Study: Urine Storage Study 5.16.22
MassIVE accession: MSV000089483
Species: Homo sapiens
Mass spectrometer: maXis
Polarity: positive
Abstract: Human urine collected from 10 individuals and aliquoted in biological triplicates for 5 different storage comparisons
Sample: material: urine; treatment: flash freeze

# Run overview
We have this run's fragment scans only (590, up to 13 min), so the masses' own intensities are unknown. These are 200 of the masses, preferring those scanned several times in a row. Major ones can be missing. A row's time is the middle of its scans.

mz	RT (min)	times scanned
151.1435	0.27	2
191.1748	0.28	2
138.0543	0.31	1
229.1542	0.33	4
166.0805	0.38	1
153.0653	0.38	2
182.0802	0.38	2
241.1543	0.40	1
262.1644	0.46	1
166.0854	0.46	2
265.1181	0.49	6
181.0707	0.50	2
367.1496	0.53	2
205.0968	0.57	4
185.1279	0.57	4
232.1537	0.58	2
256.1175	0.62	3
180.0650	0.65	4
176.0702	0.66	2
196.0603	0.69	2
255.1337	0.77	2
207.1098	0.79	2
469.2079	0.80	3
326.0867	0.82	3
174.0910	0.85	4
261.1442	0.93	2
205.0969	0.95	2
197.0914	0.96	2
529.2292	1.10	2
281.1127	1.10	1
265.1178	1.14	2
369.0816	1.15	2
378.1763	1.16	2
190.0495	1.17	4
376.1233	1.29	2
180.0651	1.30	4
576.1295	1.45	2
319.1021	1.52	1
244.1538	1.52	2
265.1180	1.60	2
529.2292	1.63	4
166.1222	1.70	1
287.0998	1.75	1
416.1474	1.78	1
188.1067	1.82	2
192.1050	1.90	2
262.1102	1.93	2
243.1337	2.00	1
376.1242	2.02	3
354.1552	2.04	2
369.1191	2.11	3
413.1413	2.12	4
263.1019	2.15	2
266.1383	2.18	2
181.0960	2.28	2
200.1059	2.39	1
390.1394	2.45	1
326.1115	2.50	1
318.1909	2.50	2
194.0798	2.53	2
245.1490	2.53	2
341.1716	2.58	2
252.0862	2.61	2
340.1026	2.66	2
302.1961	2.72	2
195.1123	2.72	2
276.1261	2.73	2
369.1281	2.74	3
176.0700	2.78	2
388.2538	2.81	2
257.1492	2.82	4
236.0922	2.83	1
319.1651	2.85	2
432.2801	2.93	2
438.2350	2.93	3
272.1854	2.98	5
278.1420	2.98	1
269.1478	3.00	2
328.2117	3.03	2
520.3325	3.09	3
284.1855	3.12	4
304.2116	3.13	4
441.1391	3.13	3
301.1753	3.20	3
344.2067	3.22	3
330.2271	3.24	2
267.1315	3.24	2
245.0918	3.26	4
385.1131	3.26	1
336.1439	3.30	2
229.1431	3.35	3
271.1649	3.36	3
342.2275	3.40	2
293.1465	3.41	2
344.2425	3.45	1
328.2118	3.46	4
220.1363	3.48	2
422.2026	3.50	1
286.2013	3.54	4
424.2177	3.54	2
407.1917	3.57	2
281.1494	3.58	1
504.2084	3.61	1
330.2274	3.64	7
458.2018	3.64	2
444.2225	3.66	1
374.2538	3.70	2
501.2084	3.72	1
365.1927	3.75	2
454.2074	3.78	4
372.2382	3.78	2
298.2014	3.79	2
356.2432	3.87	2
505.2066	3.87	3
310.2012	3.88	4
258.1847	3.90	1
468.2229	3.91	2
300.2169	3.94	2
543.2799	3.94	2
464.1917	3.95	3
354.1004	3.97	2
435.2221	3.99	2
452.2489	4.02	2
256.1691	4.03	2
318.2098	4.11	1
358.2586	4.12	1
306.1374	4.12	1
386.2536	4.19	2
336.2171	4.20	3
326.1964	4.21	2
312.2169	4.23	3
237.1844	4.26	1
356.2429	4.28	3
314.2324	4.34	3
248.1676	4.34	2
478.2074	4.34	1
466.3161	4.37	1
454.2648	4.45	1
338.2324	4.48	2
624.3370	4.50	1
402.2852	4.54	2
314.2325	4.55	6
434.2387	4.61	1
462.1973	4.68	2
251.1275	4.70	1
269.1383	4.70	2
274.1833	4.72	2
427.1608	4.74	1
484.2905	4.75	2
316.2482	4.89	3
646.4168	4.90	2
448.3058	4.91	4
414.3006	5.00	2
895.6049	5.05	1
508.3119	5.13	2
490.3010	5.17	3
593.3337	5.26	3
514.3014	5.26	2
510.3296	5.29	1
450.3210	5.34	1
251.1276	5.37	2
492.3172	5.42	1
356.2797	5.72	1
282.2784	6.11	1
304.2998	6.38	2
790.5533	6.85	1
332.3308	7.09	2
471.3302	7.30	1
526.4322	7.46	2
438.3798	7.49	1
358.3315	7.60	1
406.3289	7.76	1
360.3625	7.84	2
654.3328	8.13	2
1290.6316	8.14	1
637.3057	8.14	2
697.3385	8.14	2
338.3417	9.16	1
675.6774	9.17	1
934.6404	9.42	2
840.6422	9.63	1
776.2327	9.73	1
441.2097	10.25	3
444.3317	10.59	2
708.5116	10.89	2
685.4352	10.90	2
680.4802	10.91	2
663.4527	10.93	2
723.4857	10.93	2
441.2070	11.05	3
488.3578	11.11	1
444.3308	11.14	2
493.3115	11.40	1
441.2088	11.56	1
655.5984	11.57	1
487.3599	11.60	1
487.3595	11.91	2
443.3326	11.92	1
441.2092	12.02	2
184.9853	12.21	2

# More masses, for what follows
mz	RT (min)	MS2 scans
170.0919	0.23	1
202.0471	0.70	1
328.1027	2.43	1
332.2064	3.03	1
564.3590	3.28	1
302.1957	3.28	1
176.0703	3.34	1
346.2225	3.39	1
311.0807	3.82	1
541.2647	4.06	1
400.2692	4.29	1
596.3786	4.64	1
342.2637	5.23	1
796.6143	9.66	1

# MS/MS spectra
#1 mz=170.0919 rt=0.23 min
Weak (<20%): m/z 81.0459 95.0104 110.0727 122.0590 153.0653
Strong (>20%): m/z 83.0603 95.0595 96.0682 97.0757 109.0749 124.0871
[M+H]+ of C7H11N3O2, probably 3-methylhistidine, Cn1cncc1CC(N)C(=O)O. Confidence 0.74.
Structure candidates for C7H11N3O2 [M+H]+, most likely first:
- 3-methylhistidine, Cn1cncc1CC(N)C(=O)O (74%)
- 1-Methyl-L-histidine, Cn1cnc(CC(N)C(=O)O)c1 (5%)
- not listed (21%)
Peak formulas, by exact mass:
- 83.0603 = C4H7N2+ from *c1cncn1C
- 95.0595 = C5H7N2+ from *Cc1cncn1C
- 97.0757 = C5H9N2+ from *Cc1cncn1C
- 109.0749 = C6H9N2+ loss of CH3NO2
- 124.0871 = C6H10N3+ loss of CH2O2
- 153.0653 = C7H9N2O2+ loss of NH3

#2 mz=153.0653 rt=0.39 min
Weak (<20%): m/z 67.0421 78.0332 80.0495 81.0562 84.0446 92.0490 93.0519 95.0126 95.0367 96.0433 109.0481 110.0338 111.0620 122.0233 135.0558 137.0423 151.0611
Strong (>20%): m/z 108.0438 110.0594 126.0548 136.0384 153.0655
Tentative: N1-Methyl-2-pyridone-5-carboxamide (C7H8N2O2, [M+H]+), Cn1cc(C(=N)O)ccc1=O, or a close isomer. Compound class: Organoheterocyclic compounds / Pyridines and derivatives.
Peak formulas, by exact mass:
- 78.0332 = C5H4N+ loss of C2H5NO2
- 80.0495 = C5H6N+ loss of C2H3NO2
- 84.0446 = C4H6NO+ loss of C3H3NO
- 92.0490 = C6H6N+ loss of CH3NO2
- 108.0438 = C6H6NO+ loss of CH3NO
- 110.0594 = C6H8NO+ loss of HNCO
- 122.0233 = C6H4NO2+ loss of CH5N
- 136.0384 = C7H6NO2+ loss of NH3
- 153.0655 = precursor

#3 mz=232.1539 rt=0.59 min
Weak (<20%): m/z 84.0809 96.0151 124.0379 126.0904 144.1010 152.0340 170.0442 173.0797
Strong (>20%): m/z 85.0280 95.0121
Fragments are those of a acylcarnitine. Mass fits CAR 4:0, C11H21NO4, as [M+H]+.
Peak formulas, by exact mass:
- 84.0809 = C5H10N+
- 85.0280 = C4H5O2+
- 95.0121 = C5H3O2+
- 124.0379 = C6H6NO2+
- 126.0904 = C7H12NO+
- 144.1010 = C7H14NO2+ loss of C4H8O2

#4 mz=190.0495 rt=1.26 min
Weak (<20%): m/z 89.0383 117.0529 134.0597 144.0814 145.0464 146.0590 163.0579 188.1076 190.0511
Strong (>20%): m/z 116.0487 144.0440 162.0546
Level 3: C10H7NO3 | [M+H]+ | Kynurenic acid or isomer | O=C(O)c1cc(=O)c2ccccc2[nH]1 The isomer 1-oxo-1,2-dihydroisoquinoline-3-carboxylic acid (O=C(O)c1cc2ccccc2c(=O)[nH]1) fits about as well. Compound class: Organoheterocyclic compounds / Quinolines and derivatives.
Peak formulas, by exact mass:
- 89.0383 = C7H5+
- 116.0487 = C8H6N+ loss of C2H2O3
- 134.0597 = C8H8NO+ loss of C2O2
- 144.0440 = C9H6NO+ loss of CH2O2
- 162.0546 = C9H8NO2+ loss of CO
- 190.0511 = precursor

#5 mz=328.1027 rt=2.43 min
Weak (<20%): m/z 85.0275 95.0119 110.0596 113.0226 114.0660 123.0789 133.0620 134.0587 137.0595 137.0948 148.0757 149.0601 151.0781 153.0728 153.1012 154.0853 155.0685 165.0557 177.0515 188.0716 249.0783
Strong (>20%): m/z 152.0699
Tentatively Acetaminophen glucuronide, CC(=O)Nc1ccc(OC2OC(C(=O)O)C(O)C(O)C2O)cc1 or a related isomer (C14H17NO8, [M+H]+). Confidence 0.63. Class: Organooxygen compounds.
Peak formulas, by exact mass:
- 85.0275 = C4H5O2+
- 110.0596 = C6H8NO+
- 113.0226 = C5H5O3+
- 134.0587 = C8H8NO+
- 137.0595 = C8H9O2+
- 152.0699 = C8H10NO2+
- 154.0853 = C8H12NO2+
- 165.0557 = C12H7N+•

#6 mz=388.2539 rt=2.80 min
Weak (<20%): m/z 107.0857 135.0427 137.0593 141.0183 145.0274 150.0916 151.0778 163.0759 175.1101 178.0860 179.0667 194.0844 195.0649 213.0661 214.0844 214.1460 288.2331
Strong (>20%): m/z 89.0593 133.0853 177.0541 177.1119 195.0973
[M+NH4]+ of C16H34O9, probably Octaethylene glycol, OCCOCCOCCOCCOCCOCCOCCOCCO. Confidence 0.82.
Structure candidates for C16H34O9 [M+NH4]+, most likely first:
- Octaethylene glycol, OCCOCCOCCOCCOCCOCCOCCOCCO (82%)
- not listed (18%)
Peak formulas, by exact mass:
- 89.0593 = C4H9O2+ from *CCOCCO
- 107.0857 = C8H11+
- 133.0853 = C6H13O3+ from *CCOCCOCCO
- 135.0427 = C8H7O2+
- 137.0593 = C8H9O2+
- 141.0183 = C6H5O4+
- 145.0274 = C9H5O2+
- 150.0916 = C9H12NO+
- 175.1101 = C12H15O+
- 177.0541 = C10H9O3+
- 177.1119 = C8H17O4+ from *CCOCCOCCOCCO
- 178.0860 = C10H12NO2+
- 195.0649 = C10H11O4+

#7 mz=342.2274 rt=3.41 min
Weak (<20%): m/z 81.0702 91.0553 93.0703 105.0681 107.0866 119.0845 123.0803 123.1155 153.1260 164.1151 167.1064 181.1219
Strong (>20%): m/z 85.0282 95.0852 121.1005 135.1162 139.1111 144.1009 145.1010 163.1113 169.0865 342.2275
Level 3: CAR 11:2;O | C18H31NO5 | [M+H]+. Only the carbons, unsaturation and extra oxygens of the chain are known.
Peak formulas, by exact mass:
- 81.0702 = C6H9+
- 85.0282 = C4H5O2+
- 93.0703 = C7H9+
- 95.0852 = C7H11+
- 119.0845 = C9H11+
- 121.1005 = C9H13+
- 123.0803 = C8H11O+
- 123.1155 = C9H15+
- 135.1162 = C10H15+
- 139.1111 = C9H15O+
- 144.1009 = C7H14NO2+
- 145.1010 = C11H13+
- 153.1260 = C10H17O+
- 163.1113 = C11H15O+
- 167.1064 = C10H15O2+
- 181.1219 = C11H17O2+
- 342.2275 = precursor

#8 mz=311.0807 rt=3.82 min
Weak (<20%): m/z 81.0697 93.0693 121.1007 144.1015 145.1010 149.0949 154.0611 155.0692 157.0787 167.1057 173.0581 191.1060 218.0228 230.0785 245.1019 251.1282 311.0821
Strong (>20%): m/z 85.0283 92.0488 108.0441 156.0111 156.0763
Tentatively Sulfadimethoxine, COc1cc(NS(=O)(=O)c2ccc(N)cc2)nc(OC)n1 (C12H14N4O4S, [M+H]+). Confidence 0.58. Class: Benzene and substituted derivatives.
Structure candidates for C12H14N4O4S [M+H]+, most likely first:
- Sulfadimethoxine, COc1cc(NS(=O)(=O)c2ccc(N)cc2)nc(OC)n1 (58%)
- sulphamoprine, COc1cc(OC)nc(NS(=O)(=O)c2ccc(N)cc2)n1 (15%)
- Sulfadoxine, COc1ncnc(NS(=O)(=O)c2ccc(N)cc2)c1OC (10%)
- not listed (17%)
Peak formulas, by exact mass:
- 81.0697 = C6H9+
- 85.0283 = C4H5O2+
- 92.0488 = C6H6N+
- 93.0693 = C7H9+
- 108.0441 = C6H6NO+
- 121.1007 = C9H13+
- 149.0949 = C10H13O+
- 154.0611 = C6H8N3O2+
- 155.0692 = C8H11O3+
- 156.0111 = C6H6NO2S+
- 156.0763 = C6H10N3O2+
- 167.1057 = C10H15O2+
- 218.0228 = C6H8N3O4S+ loss of C6H7N
- 245.1019 = C12H13N4O2+ loss of H2O2S
- 311.0821 = precursor

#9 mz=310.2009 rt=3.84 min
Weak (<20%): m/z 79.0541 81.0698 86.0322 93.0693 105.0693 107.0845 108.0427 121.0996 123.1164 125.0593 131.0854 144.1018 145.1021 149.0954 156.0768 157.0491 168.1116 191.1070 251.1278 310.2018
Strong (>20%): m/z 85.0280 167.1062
Level 3: CAR 10:3 | C17H27NO4 | [M+H]+.
Peak formulas, by exact mass:
- 79.0541 = C6H7+
- 81.0698 = C6H9+
- 85.0280 = C4H5O2+
- 93.0693 = C7H9+
- 105.0693 = C8H9+
- 123.1164 = C9H15+
- 144.1018 = C7H14NO2+
- 149.0954 = C10H13O+
- 157.0491 = C7H9O4+
- 167.1062 = C10H15O2+
- 251.1278 = C14H19O4+ loss of C3H9N
- 310.2018 = precursor

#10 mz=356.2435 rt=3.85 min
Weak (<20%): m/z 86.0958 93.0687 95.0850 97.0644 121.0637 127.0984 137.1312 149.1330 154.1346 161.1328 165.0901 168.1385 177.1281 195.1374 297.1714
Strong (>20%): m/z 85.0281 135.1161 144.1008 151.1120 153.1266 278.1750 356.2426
CAR 12:2;O, C19H33NO5, [M+H]+; acylcarnitine by its class-specific fragments.
Peak formulas, by exact mass:
- 85.0281 = C4H5O2+
- 86.0958 = C5H12N+
- 93.0687 = C7H9+
- 95.0850 = C7H11+
- 97.0644 = C6H9O+
- 121.0637 = C8H9O+
- 135.1161 = C10H15+
- 137.1312 = C10H17+
- 144.1008 = C7H14NO2+
- 151.1120 = C10H15O+
- 153.1266 = C10H17O+
- 161.1328 = C12H17+
- 165.0901 = C10H13O2+
- 168.1385 = C10H18NO+
- 195.1374 = C12H19O2+
- 278.1750 = C16H24NO3+
- 356.2426 = precursor

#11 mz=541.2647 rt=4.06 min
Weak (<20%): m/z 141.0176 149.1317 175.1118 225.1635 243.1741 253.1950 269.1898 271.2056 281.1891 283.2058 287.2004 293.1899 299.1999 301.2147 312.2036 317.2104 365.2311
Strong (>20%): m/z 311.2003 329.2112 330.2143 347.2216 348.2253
Tentatively CC12CCC(OC3OC(C(=O)O)C(O)C(O)C3O)CC1CCC1C2C(=O)CC2(C)C1CCC2(O)C(=O)CO or a related isomer (C27H40O11, [M+H]+). Confidence 0.52. Class: Steroids and steroid derivatives.
Structure candidates for C27H40O11 [M+H]+, most likely first:
- CC12CCC(OC3OC(C(=O)O)C(O)C(O)C3O)CC1CCC1C2C(=O)CC2(C)C1CCC2(O)C(=O)CO (33%)
- CC12CCC(O)CC1CCC1C2C(=O)CC2(C)C1CCC2(O)C(=O)COC1OC(C(=O)O)C(O)C(O)C1O (23%)
- not listed (44%)
Peak formulas, by exact mass:
- 141.0176 = C6H5O4+
- 149.1317 = C11H17+
- 175.1118 = C12H15O+
- 225.1635 = C17H21+
- 243.1741 = C17H23O+
- 253.1950 = C19H25+
- 269.1898 = C19H25O+
- 271.2056 = C19H27O+
- 281.1891 = C20H25O+
- 283.2058 = C20H27O+
- 287.2004 = C19H27O2+
- 293.1899 = C21H25O+
- 299.1999 = C20H27O2+
- 301.2147 = C20H29O2+
- 311.2003 = C21H27O2+
- 317.2104 = C20H29O3+
- 329.2112 = C21H29O3+
- 347.2216 = C21H31O4+
- 365.2311 = C21H33O5+

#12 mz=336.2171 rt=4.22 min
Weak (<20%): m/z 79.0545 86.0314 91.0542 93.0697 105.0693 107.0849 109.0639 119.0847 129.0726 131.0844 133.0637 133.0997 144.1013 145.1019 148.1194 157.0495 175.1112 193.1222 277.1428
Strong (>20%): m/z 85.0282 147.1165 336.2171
Tentatively the lipid CAR 12:4 (C19H29NO4, [M+H]+). Confidence 0.63.
Peak formulas, by exact mass:
- 85.0282 = C4H5O2+
- 91.0542 = C7H7+
- 105.0693 = C8H9+
- 119.0847 = C9H11+
- 133.0637 = C9H9O+
- 133.0997 = C10H13+
- 144.1013 = C7H14NO2+
- 147.1165 = C11H15+
- 157.0495 = C7H9O4+
- 175.1112 = C12H15O+
- 277.1428 = C16H21O4+ loss of C3H9N
- 336.2171 = precursor

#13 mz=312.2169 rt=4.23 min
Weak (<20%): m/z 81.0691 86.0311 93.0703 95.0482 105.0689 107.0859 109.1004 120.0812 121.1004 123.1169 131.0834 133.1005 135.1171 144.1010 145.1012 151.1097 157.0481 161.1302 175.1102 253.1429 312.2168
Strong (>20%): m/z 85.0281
acylcarnitine; CAR 10:2; C17H29NO4; [M+H]+.
Peak formulas, by exact mass:
- 81.0691 = C6H9+
- 85.0281 = C4H5O2+
- 95.0482 = C6H7O+
- 107.0859 = C8H11+
- 109.1004 = C8H13+
- 121.1004 = C9H13+
- 123.1169 = C9H15+
- 133.1005 = C10H13+
- 144.1010 = C7H14NO2+
- 157.0481 = C7H9O4+
- 253.1429 = C14H21O4+ loss of C3H9N
- 312.2168 = precursor

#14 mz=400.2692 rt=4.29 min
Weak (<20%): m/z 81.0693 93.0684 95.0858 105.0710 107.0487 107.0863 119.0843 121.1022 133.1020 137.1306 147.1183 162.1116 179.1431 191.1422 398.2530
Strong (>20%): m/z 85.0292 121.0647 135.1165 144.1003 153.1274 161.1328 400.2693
acylcarnitine; CAR 14:2;O2; C21H37NO6; [M+H]+.
Peak formulas, by exact mass:
- 81.0693 = C6H9+
- 95.0858 = C7H11+
- 107.0487 = C7H7O+
- 119.0843 = C9H11+
- 121.0647 = C8H9O+
- 135.1165 = C10H15+
- 153.1274 = C10H17O+
- 161.1328 = C12H17+
- 162.1116 = C7H16NO3+
- 179.1431 = C12H19O+
- 191.1422 = C13H19O+
- 400.2693 = precursor

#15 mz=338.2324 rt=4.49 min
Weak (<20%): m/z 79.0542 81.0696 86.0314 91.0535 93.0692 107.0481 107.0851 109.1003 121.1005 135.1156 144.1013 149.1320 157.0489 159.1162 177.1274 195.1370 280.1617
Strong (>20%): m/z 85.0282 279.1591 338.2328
Fragments are those of a acylcarnitine. Mass fits CAR 12:3, C19H31NO4, as [M+H]+.
Peak formulas, by exact mass:
- 79.0542 = C6H7+
- 85.0282 = C4H5O2+
- 93.0692 = C7H9+
- 107.0851 = C8H11+
- 144.1013 = C7H14NO2+
- 149.1320 = C11H17+
- 157.0489 = C7H9O4+
- 177.1274 = C12H17O+
- 279.1591 = C16H23O4+ loss of C3H9N
- 338.2328 = precursor

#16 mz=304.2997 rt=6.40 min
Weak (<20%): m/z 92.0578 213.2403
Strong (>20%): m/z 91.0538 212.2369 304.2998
[M]+ of C21H38N: Benzododecinium, CCCCCCCCCCCC[N+](C)(C)Cc1ccccc1, or an isomer much like it. Confidence 0.96. Class: Benzene and substituted derivatives.
Peak formulas, by exact mass:
- 91.0538 = C7H7+
- 212.2369 = C14H30N+ loss of C7H8
- 304.2998 = precursor

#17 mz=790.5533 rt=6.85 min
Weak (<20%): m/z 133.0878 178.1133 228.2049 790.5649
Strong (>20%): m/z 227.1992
[M+NH4]+ of C38H76O15; probably CCCCCCCCCCCC(=O)OCCOCCOCCOCCOCCOCCOCCOCCOCCOCCOCCOCCOCCO or a near isomer. Confidence 0.72. Class: Fatty Acyls.
Peak formulas, by exact mass:
- 227.1992 = C14H27O2+

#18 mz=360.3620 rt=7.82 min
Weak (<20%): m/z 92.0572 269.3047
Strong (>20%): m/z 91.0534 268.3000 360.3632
[M]+ of C25H46N: Cetalkonium, CCCCCCCCCCCCCCCC[N+](C)(C)Cc1ccccc1, or an isomer much like it. Confidence 0.97. Class: Benzene and substituted derivatives.
Peak formulas, by exact mass:
- 91.0534 = C7H7+
- 268.3000 = C18H38N+ loss of C7H8
- 360.3632 = precursor

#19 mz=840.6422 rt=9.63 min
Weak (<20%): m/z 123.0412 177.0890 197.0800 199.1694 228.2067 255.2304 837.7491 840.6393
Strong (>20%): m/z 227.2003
Tentatively CCCCCCCCCCCC(=O)OCCOCCOCCOCCOCCOCCOCCOCCOCCOCCOC(=O)CCCCCCCCCCC or a related isomer (C44H86O13, [M+NH4]+). Confidence 0.52.
Structure candidates for C44H86O13 [M+NH4]+, most likely first:
- CCCCCCCCCCCC(=O)OCCOCCOCCOCCOCCOCCOCCOCCOCCOCCOC(=O)CCCCCCCCCCC (39%)
- CCCCCCCCCCCCCC(=O)OCCOCCOCCOCCOCCOCCOCCOCCOCCOCCOC(=O)CCCCCCCCC (in silico) (7%)
- not listed (54%)
Peak formulas, by exact mass:
- 197.0800 = C10H13O4+
- 199.1694 = C12H23O2+
- 227.2003 = C14H27O2+
- 255.2304 = C16H31O2+
- 840.6393 = precursor

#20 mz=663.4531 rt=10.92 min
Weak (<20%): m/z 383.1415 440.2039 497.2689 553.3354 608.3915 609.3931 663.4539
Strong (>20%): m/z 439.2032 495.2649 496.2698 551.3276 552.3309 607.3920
[M+H]+ of Tris(2,4-di-tert-butylphenyl)phosphate (C42H63O4P); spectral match. CC(C)(C)c1ccc(OP(=O)(Oc2ccc(C(C)(C)C)cc2C(C)(C)C)Oc2ccc(C(C)(C)C)cc2C(C)(C)C)c(C(C)(C)C)c1. (Organic acids and derivatives / Organic phosphoric acids and derivatives).
Peak formulas, by exact mass:
- 439.2032 = C26H32O4P+
- 495.2649 = C30H40O4P+
- 551.3276 = C34H48O4P+
- 663.4539 = precursor

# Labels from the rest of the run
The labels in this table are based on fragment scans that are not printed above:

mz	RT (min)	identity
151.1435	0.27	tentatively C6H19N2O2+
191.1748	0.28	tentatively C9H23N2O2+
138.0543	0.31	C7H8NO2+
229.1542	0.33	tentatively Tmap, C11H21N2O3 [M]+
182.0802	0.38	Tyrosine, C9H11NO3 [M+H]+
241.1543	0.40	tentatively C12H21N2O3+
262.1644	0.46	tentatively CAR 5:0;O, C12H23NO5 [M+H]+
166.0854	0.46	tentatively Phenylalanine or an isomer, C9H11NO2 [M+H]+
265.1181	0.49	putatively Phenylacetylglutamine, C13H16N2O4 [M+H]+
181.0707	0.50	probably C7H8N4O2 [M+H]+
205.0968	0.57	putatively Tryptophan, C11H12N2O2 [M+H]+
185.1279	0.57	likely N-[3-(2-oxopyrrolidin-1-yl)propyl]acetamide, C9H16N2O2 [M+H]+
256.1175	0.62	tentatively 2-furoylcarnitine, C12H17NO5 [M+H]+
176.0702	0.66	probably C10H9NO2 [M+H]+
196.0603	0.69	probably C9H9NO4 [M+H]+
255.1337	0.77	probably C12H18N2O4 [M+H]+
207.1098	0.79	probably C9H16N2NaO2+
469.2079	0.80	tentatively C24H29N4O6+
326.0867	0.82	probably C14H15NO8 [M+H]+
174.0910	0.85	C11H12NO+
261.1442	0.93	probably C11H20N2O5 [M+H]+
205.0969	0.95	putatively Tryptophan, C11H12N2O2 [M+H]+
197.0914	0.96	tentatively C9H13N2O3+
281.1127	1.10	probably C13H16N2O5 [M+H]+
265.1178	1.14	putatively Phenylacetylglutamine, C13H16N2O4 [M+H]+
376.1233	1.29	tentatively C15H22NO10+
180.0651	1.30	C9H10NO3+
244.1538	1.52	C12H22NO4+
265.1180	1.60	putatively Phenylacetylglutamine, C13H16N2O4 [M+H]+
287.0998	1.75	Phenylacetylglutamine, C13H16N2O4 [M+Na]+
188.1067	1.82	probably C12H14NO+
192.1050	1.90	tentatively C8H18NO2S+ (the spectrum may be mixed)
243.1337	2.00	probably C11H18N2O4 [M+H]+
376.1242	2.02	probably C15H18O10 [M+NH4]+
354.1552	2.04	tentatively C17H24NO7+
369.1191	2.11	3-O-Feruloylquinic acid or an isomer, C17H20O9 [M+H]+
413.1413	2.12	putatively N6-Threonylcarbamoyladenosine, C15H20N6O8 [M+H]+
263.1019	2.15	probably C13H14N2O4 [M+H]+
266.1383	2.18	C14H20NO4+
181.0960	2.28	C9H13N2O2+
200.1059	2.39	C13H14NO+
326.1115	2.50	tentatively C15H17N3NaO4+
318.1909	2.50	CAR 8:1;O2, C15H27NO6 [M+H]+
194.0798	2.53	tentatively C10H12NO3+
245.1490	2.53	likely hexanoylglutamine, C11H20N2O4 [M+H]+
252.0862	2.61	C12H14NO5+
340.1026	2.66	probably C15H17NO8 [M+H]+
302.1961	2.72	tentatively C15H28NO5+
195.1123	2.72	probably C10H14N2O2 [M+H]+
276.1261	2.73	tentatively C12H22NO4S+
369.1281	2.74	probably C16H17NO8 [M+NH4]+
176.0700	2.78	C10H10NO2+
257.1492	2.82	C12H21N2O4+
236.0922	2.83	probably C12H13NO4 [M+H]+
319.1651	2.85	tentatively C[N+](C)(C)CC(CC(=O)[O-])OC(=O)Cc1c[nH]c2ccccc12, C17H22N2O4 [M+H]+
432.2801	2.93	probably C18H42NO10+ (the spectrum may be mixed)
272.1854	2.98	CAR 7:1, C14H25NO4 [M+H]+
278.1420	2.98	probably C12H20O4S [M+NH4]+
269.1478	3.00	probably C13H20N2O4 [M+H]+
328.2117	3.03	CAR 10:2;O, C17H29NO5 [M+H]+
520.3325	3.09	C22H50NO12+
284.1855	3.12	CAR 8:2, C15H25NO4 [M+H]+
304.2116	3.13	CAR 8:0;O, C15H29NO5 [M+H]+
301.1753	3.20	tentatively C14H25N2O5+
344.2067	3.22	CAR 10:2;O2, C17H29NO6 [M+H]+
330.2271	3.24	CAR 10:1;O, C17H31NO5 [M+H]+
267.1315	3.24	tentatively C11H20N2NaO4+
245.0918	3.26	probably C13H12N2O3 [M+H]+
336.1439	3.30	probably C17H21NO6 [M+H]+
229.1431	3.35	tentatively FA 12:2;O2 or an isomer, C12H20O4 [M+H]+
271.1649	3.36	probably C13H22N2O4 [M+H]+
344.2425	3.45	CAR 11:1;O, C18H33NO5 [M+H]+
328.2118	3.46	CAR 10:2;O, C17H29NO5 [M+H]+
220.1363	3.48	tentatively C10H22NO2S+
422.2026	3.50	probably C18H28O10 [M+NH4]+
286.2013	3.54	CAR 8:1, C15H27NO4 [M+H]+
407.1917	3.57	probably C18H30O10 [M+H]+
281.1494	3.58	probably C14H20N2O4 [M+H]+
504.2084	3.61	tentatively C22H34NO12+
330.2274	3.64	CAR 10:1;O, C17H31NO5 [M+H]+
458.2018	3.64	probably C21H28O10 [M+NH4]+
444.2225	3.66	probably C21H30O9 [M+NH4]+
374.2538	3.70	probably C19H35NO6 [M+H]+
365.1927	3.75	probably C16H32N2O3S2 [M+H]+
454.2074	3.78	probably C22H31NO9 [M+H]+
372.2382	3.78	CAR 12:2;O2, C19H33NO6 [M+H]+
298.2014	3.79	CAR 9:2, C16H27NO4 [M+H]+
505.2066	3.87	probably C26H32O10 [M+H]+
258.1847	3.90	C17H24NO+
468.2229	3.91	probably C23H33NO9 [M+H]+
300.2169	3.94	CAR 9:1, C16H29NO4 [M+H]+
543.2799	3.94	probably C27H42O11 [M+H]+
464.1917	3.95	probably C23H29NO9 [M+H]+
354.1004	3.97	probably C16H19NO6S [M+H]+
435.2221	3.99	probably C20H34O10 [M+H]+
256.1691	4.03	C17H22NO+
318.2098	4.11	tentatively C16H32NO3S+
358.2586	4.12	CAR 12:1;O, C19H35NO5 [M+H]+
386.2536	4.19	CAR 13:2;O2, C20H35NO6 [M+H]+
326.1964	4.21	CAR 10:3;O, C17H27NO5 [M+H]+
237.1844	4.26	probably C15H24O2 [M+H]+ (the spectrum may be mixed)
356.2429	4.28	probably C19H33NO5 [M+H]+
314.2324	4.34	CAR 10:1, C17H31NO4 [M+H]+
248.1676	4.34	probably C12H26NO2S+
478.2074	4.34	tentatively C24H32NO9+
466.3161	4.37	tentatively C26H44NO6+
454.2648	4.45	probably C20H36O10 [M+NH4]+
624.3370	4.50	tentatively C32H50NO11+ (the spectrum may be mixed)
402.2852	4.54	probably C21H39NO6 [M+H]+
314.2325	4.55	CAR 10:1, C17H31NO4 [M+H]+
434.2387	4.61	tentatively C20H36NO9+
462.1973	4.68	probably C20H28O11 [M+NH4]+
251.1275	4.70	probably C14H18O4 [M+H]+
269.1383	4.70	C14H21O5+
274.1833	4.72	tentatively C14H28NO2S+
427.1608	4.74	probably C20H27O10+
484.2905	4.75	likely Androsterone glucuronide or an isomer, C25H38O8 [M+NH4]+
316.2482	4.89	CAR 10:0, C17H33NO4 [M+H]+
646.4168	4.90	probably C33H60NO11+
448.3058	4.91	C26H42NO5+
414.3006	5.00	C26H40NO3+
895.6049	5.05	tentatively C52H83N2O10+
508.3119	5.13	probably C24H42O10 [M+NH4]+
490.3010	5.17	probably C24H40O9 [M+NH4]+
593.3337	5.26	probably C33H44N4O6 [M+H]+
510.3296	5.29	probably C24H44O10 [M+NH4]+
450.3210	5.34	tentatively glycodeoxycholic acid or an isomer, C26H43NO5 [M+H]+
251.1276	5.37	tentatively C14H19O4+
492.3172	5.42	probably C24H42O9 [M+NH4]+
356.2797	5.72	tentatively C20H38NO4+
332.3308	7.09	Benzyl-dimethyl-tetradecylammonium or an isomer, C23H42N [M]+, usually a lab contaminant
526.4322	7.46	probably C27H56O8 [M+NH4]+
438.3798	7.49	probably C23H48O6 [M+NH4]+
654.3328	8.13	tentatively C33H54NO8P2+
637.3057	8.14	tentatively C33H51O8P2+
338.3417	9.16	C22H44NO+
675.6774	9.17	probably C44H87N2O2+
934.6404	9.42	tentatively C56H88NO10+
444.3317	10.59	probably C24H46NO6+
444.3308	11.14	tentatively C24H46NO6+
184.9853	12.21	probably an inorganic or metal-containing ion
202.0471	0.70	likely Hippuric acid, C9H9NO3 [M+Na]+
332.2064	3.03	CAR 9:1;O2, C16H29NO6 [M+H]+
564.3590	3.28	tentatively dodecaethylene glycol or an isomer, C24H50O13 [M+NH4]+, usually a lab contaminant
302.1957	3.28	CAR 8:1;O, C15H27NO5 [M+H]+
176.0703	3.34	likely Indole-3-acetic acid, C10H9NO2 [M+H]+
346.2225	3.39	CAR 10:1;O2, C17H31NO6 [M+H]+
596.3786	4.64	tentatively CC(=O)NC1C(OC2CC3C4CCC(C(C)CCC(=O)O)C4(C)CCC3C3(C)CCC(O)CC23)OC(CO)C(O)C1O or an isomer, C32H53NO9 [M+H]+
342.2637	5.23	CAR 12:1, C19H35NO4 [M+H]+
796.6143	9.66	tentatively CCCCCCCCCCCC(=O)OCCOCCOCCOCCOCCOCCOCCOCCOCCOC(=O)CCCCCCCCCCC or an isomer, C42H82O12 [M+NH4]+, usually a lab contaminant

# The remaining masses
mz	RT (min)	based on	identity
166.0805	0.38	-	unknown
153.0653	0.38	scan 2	tentatively N1-Methyl-2-pyridone-5-carboxamide or an isomer, C7H8N2O2 [M+H]+
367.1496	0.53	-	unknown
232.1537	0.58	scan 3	CAR 4:0, C11H21NO4 [M+H]+
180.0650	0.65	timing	probably [M+H]+ of the molecule that gives 202.0471 (likely Hippuric acid)
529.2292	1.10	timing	probably [2M+H]+ of the molecule that gives 265.1178 (putatively Phenylacetylglutamine)
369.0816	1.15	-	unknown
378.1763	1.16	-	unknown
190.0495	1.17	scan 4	tentatively Kynurenic acid or an isomer, C10H7NO3 [M+H]+
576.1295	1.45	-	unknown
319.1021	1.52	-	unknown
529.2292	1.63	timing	probably [2M+H]+ of the molecule that gives 265.1180 (putatively Phenylacetylglutamine)
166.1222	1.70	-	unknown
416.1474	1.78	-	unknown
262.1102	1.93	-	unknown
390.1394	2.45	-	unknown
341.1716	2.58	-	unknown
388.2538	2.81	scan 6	likely Octaethylene glycol, C16H34O9 [M+NH4]+, usually a lab contaminant
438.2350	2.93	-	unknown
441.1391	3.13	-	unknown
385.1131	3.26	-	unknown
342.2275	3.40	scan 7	CAR 11:2;O, C18H31NO5 [M+H]+
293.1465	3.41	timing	probably [M+Na]+ of the molecule that gives 271.1649 (C13H22N2O4)
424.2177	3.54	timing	probably [M+NH4]+ of the molecule that gives 407.1917 (C18H30O10)
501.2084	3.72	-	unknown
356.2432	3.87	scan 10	CAR 12:2;O, C19H33NO5 [M+H]+
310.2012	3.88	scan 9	CAR 10:3, C17H27NO4 [M+H]+
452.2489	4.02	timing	probably [M+NH4]+ of the molecule that gives 435.2221 (C20H34O10)
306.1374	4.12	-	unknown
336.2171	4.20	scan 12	tentatively CAR 12:4, C19H29NO4 [M+H]+
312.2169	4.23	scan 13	CAR 10:2, C17H29NO4 [M+H]+
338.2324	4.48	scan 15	CAR 12:3, C19H31NO4 [M+H]+
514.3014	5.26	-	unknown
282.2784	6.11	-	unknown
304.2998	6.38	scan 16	Benzododecinium or an isomer, C21H38N [M]+, usually a lab contaminant
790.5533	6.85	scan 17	likely CCCCCCCCCCCC(=O)OCCOCCOCCOCCOCCOCCOCCOCCOCCOCCOCCOCCOCCO or an isomer, C38H76O15 [M+NH4]+, usually a lab contaminant
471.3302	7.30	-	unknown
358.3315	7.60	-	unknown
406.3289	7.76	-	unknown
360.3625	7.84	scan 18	Cetalkonium or an isomer, C25H46N [M]+, usually a lab contaminant
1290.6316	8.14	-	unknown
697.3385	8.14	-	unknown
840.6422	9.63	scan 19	tentatively CCCCCCCCCCCC(=O)OCCOCCOCCOCCOCCOCCOCCOCCOCCOCCOC(=O)CCCCCCCCCCC or an isomer, C44H86O13 [M+NH4]+, usually a lab contaminant
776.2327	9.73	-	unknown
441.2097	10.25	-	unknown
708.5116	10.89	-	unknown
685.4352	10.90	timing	probably [M+Na]+ of the molecule that gives 663.4527 (putatively Tris(2,4-di-tert-butylphenyl)phosphate), usually a lab contaminant
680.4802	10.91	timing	probably [M+NH4]+ of the molecule that gives 663.4527 (putatively Tris(2,4-di-tert-butylphenyl)phosphate), usually a lab contaminant
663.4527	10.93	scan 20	putatively Tris(2,4-di-tert-butylphenyl)phosphate, C42H63O4P [M+H]+, usually a lab contaminant
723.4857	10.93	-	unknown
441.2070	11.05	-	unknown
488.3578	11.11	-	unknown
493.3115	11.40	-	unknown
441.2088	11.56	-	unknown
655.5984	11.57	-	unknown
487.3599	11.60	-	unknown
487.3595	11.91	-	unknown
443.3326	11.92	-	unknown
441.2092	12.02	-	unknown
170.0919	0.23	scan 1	likely 3-methylhistidine, C7H11N3O2 [M+H]+
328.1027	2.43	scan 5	tentatively Acetaminophen glucuronide or an isomer, C14H17NO8 [M+H]+
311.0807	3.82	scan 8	tentatively Sulfadimethoxine, C12H14N4O4S [M+H]+, often an added standard
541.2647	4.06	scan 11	tentatively CC12CCC(OC3OC(C(=O)O)C(O)C(O)C3O)CC1CCC1C2C(=O)CC2(C)C1CCC2(O)C(=O)CO or an isomer, C27H40O11 [M+H]+
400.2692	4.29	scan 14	CAR 14:2;O2, C21H37NO6 [M+H]+

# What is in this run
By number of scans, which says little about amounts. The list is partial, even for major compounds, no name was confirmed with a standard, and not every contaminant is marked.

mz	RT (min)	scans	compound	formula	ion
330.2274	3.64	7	CAR 10:1;O	C17H31NO5	[M+H]+
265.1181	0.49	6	putatively Phenylacetylglutamine	C13H16N2O4	[M+H]+
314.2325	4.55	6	CAR 10:1	C17H31NO4	[M+H]+
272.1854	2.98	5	CAR 7:1	C14H25NO4	[M+H]+
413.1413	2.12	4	putatively N6-Threonylcarbamoyladenosine	C15H20N6O8	[M+H]+
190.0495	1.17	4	tentatively Kynurenic acid or an isomer	C10H7NO3	[M+H]+
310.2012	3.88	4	CAR 10:3	C17H27NO4	[M+H]+
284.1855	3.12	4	CAR 8:2	C15H25NO4	[M+H]+
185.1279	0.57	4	likely N-[3-(2-oxopyrrolidin-1-yl)propyl]acetamide	C9H16N2O2	[M+H]+
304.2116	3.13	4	CAR 8:0;O	C15H29NO5	[M+H]+
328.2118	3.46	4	CAR 10:2;O	C17H29NO5	[M+H]+
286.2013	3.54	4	CAR 8:1	C15H27NO4	[M+H]+
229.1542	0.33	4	tentatively Tmap	C11H21N2O3	[M]+
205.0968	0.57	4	putatively Tryptophan	C11H12N2O2	[M+H]+
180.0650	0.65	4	likely Hippuric acid	C9H9NO3	probably [M+H]+
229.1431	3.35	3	tentatively FA 12:2;O2 or an isomer	C12H20O4	[M+H]+
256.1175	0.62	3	tentatively 2-furoylcarnitine	C12H17NO5	[M+H]+
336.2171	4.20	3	tentatively CAR 12:4	C19H29NO4	[M+H]+
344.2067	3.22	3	CAR 10:2;O2	C17H29NO6	[M+H]+
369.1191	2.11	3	3-O-Feruloylquinic acid or an isomer	C17H20O9	[M+H]+
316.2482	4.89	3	CAR 10:0	C17H33NO4	[M+H]+
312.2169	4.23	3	CAR 10:2	C17H29NO4	[M+H]+
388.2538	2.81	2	likely Octaethylene glycol, usually a lab contaminant	C16H34O9	[M+NH4]+
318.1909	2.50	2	CAR 8:1;O2	C15H27NO6	[M+H]+
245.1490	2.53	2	likely hexanoylglutamine	C11H20N2O4	[M+H]+
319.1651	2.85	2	tentatively C[N+](C)(C)CC(CC(=O)[O-])OC(=O)Cc1c[nH]c2ccccc12	C17H22N2O4	[M+H]+
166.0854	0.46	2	tentatively Phenylalanine or an isomer	C9H11NO2	[M+H]+
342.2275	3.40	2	CAR 11:2;O	C18H31NO5	[M+H]+
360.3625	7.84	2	Cetalkonium or an isomer, usually a lab contaminant	C25H46N	[M]+
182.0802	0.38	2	Tyrosine	C9H11NO3	[M+H]+
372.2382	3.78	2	CAR 12:2;O2	C19H33NO6	[M+H]+
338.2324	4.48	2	CAR 12:3	C19H31NO4	[M+H]+
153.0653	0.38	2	tentatively N1-Methyl-2-pyridone-5-carboxamide or an isomer	C7H8N2O2	[M+H]+
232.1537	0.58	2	CAR 4:0	C11H21NO4	[M+H]+
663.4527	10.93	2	putatively Tris(2,4-di-tert-butylphenyl)phosphate, usually a lab contaminant	C42H63O4P	[M+H]+
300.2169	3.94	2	CAR 9:1	C16H29NO4	[M+H]+
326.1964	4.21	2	CAR 10:3;O	C17H27NO5	[M+H]+
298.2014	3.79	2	CAR 9:2	C16H27NO4	[M+H]+
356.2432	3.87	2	CAR 12:2;O	C19H33NO5	[M+H]+
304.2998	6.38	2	Benzododecinium or an isomer, usually a lab contaminant	C21H38N	[M]+
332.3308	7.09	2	Benzyl-dimethyl-tetradecylammonium or an isomer, usually a lab contaminant	C23H42N	[M]+
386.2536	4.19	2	CAR 13:2;O2	C20H35NO6	[M+H]+
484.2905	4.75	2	likely Androsterone glucuronide or an isomer	C25H38O8	[M+NH4]+
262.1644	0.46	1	tentatively CAR 5:0;O	C12H23NO5	[M+H]+
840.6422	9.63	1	tentatively CCCCCCCCCCCC(=O)OCCOCCOCCOCCOCCOCCOCCOCCOCCOCCOC(=O)CCCCCCCCCCC or an isomer, usually a lab contaminant	C44H86O13	[M+NH4]+
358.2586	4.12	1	CAR 12:1;O	C19H35NO5	[M+H]+
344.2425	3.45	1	CAR 11:1;O	C18H33NO5	[M+H]+
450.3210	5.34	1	tentatively glycodeoxycholic acid or an isomer	C26H43NO5	[M+H]+
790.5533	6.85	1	likely CCCCCCCCCCCC(=O)OCCOCCOCCOCCOCCOCCOCCOCCOCCOCCOCCOCCOCCO or an isomer, usually a lab contaminant	C38H76O15	[M+NH4]+
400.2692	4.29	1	CAR 14:2;O2	C21H37NO6	[M+H]+
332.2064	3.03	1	CAR 9:1;O2	C16H29NO6	[M+H]+
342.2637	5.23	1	CAR 12:1	C19H35NO4	[M+H]+
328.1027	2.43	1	tentatively Acetaminophen glucuronide or an isomer	C14H17NO8	[M+H]+
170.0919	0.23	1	likely 3-methylhistidine	C7H11N3O2	[M+H]+
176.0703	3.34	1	likely Indole-3-acetic acid	C10H9NO2	[M+H]+
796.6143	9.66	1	tentatively CCCCCCCCCCCC(=O)OCCOCCOCCOCCOCCOCCOCCOCCOCCOC(=O)CCCCCCCCCCC or an isomer, usually a lab contaminant	C42H82O12	[M+NH4]+
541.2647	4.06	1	tentatively CC12CCC(OC3OC(C(=O)O)C(O)C(O)C3O)CC1CCC1C2C(=O)CC2(C)C1CCC2(O)C(=O)CO or an isomer	C27H40O11	[M+H]+
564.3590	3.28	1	tentatively dodecaethylene glycol or an isomer, usually a lab contaminant	C24H50O13	[M+NH4]+
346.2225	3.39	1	CAR 10:1;O2	C17H31NO6	[M+H]+
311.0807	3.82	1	tentatively Sulfadimethoxine, often an added standard	C12H14N4O4S	[M+H]+
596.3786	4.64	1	tentatively CC(=O)NC1C(OC2CC3C4CCC(C(C)CCC(=O)O)C4(C)CCC3C3(C)CCC(O)CC23)OC(CO)C(O)C1O or an isomer	C32H53NO9	[M+H]+
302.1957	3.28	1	CAR 8:1;O	C15H27NO5	[M+H]+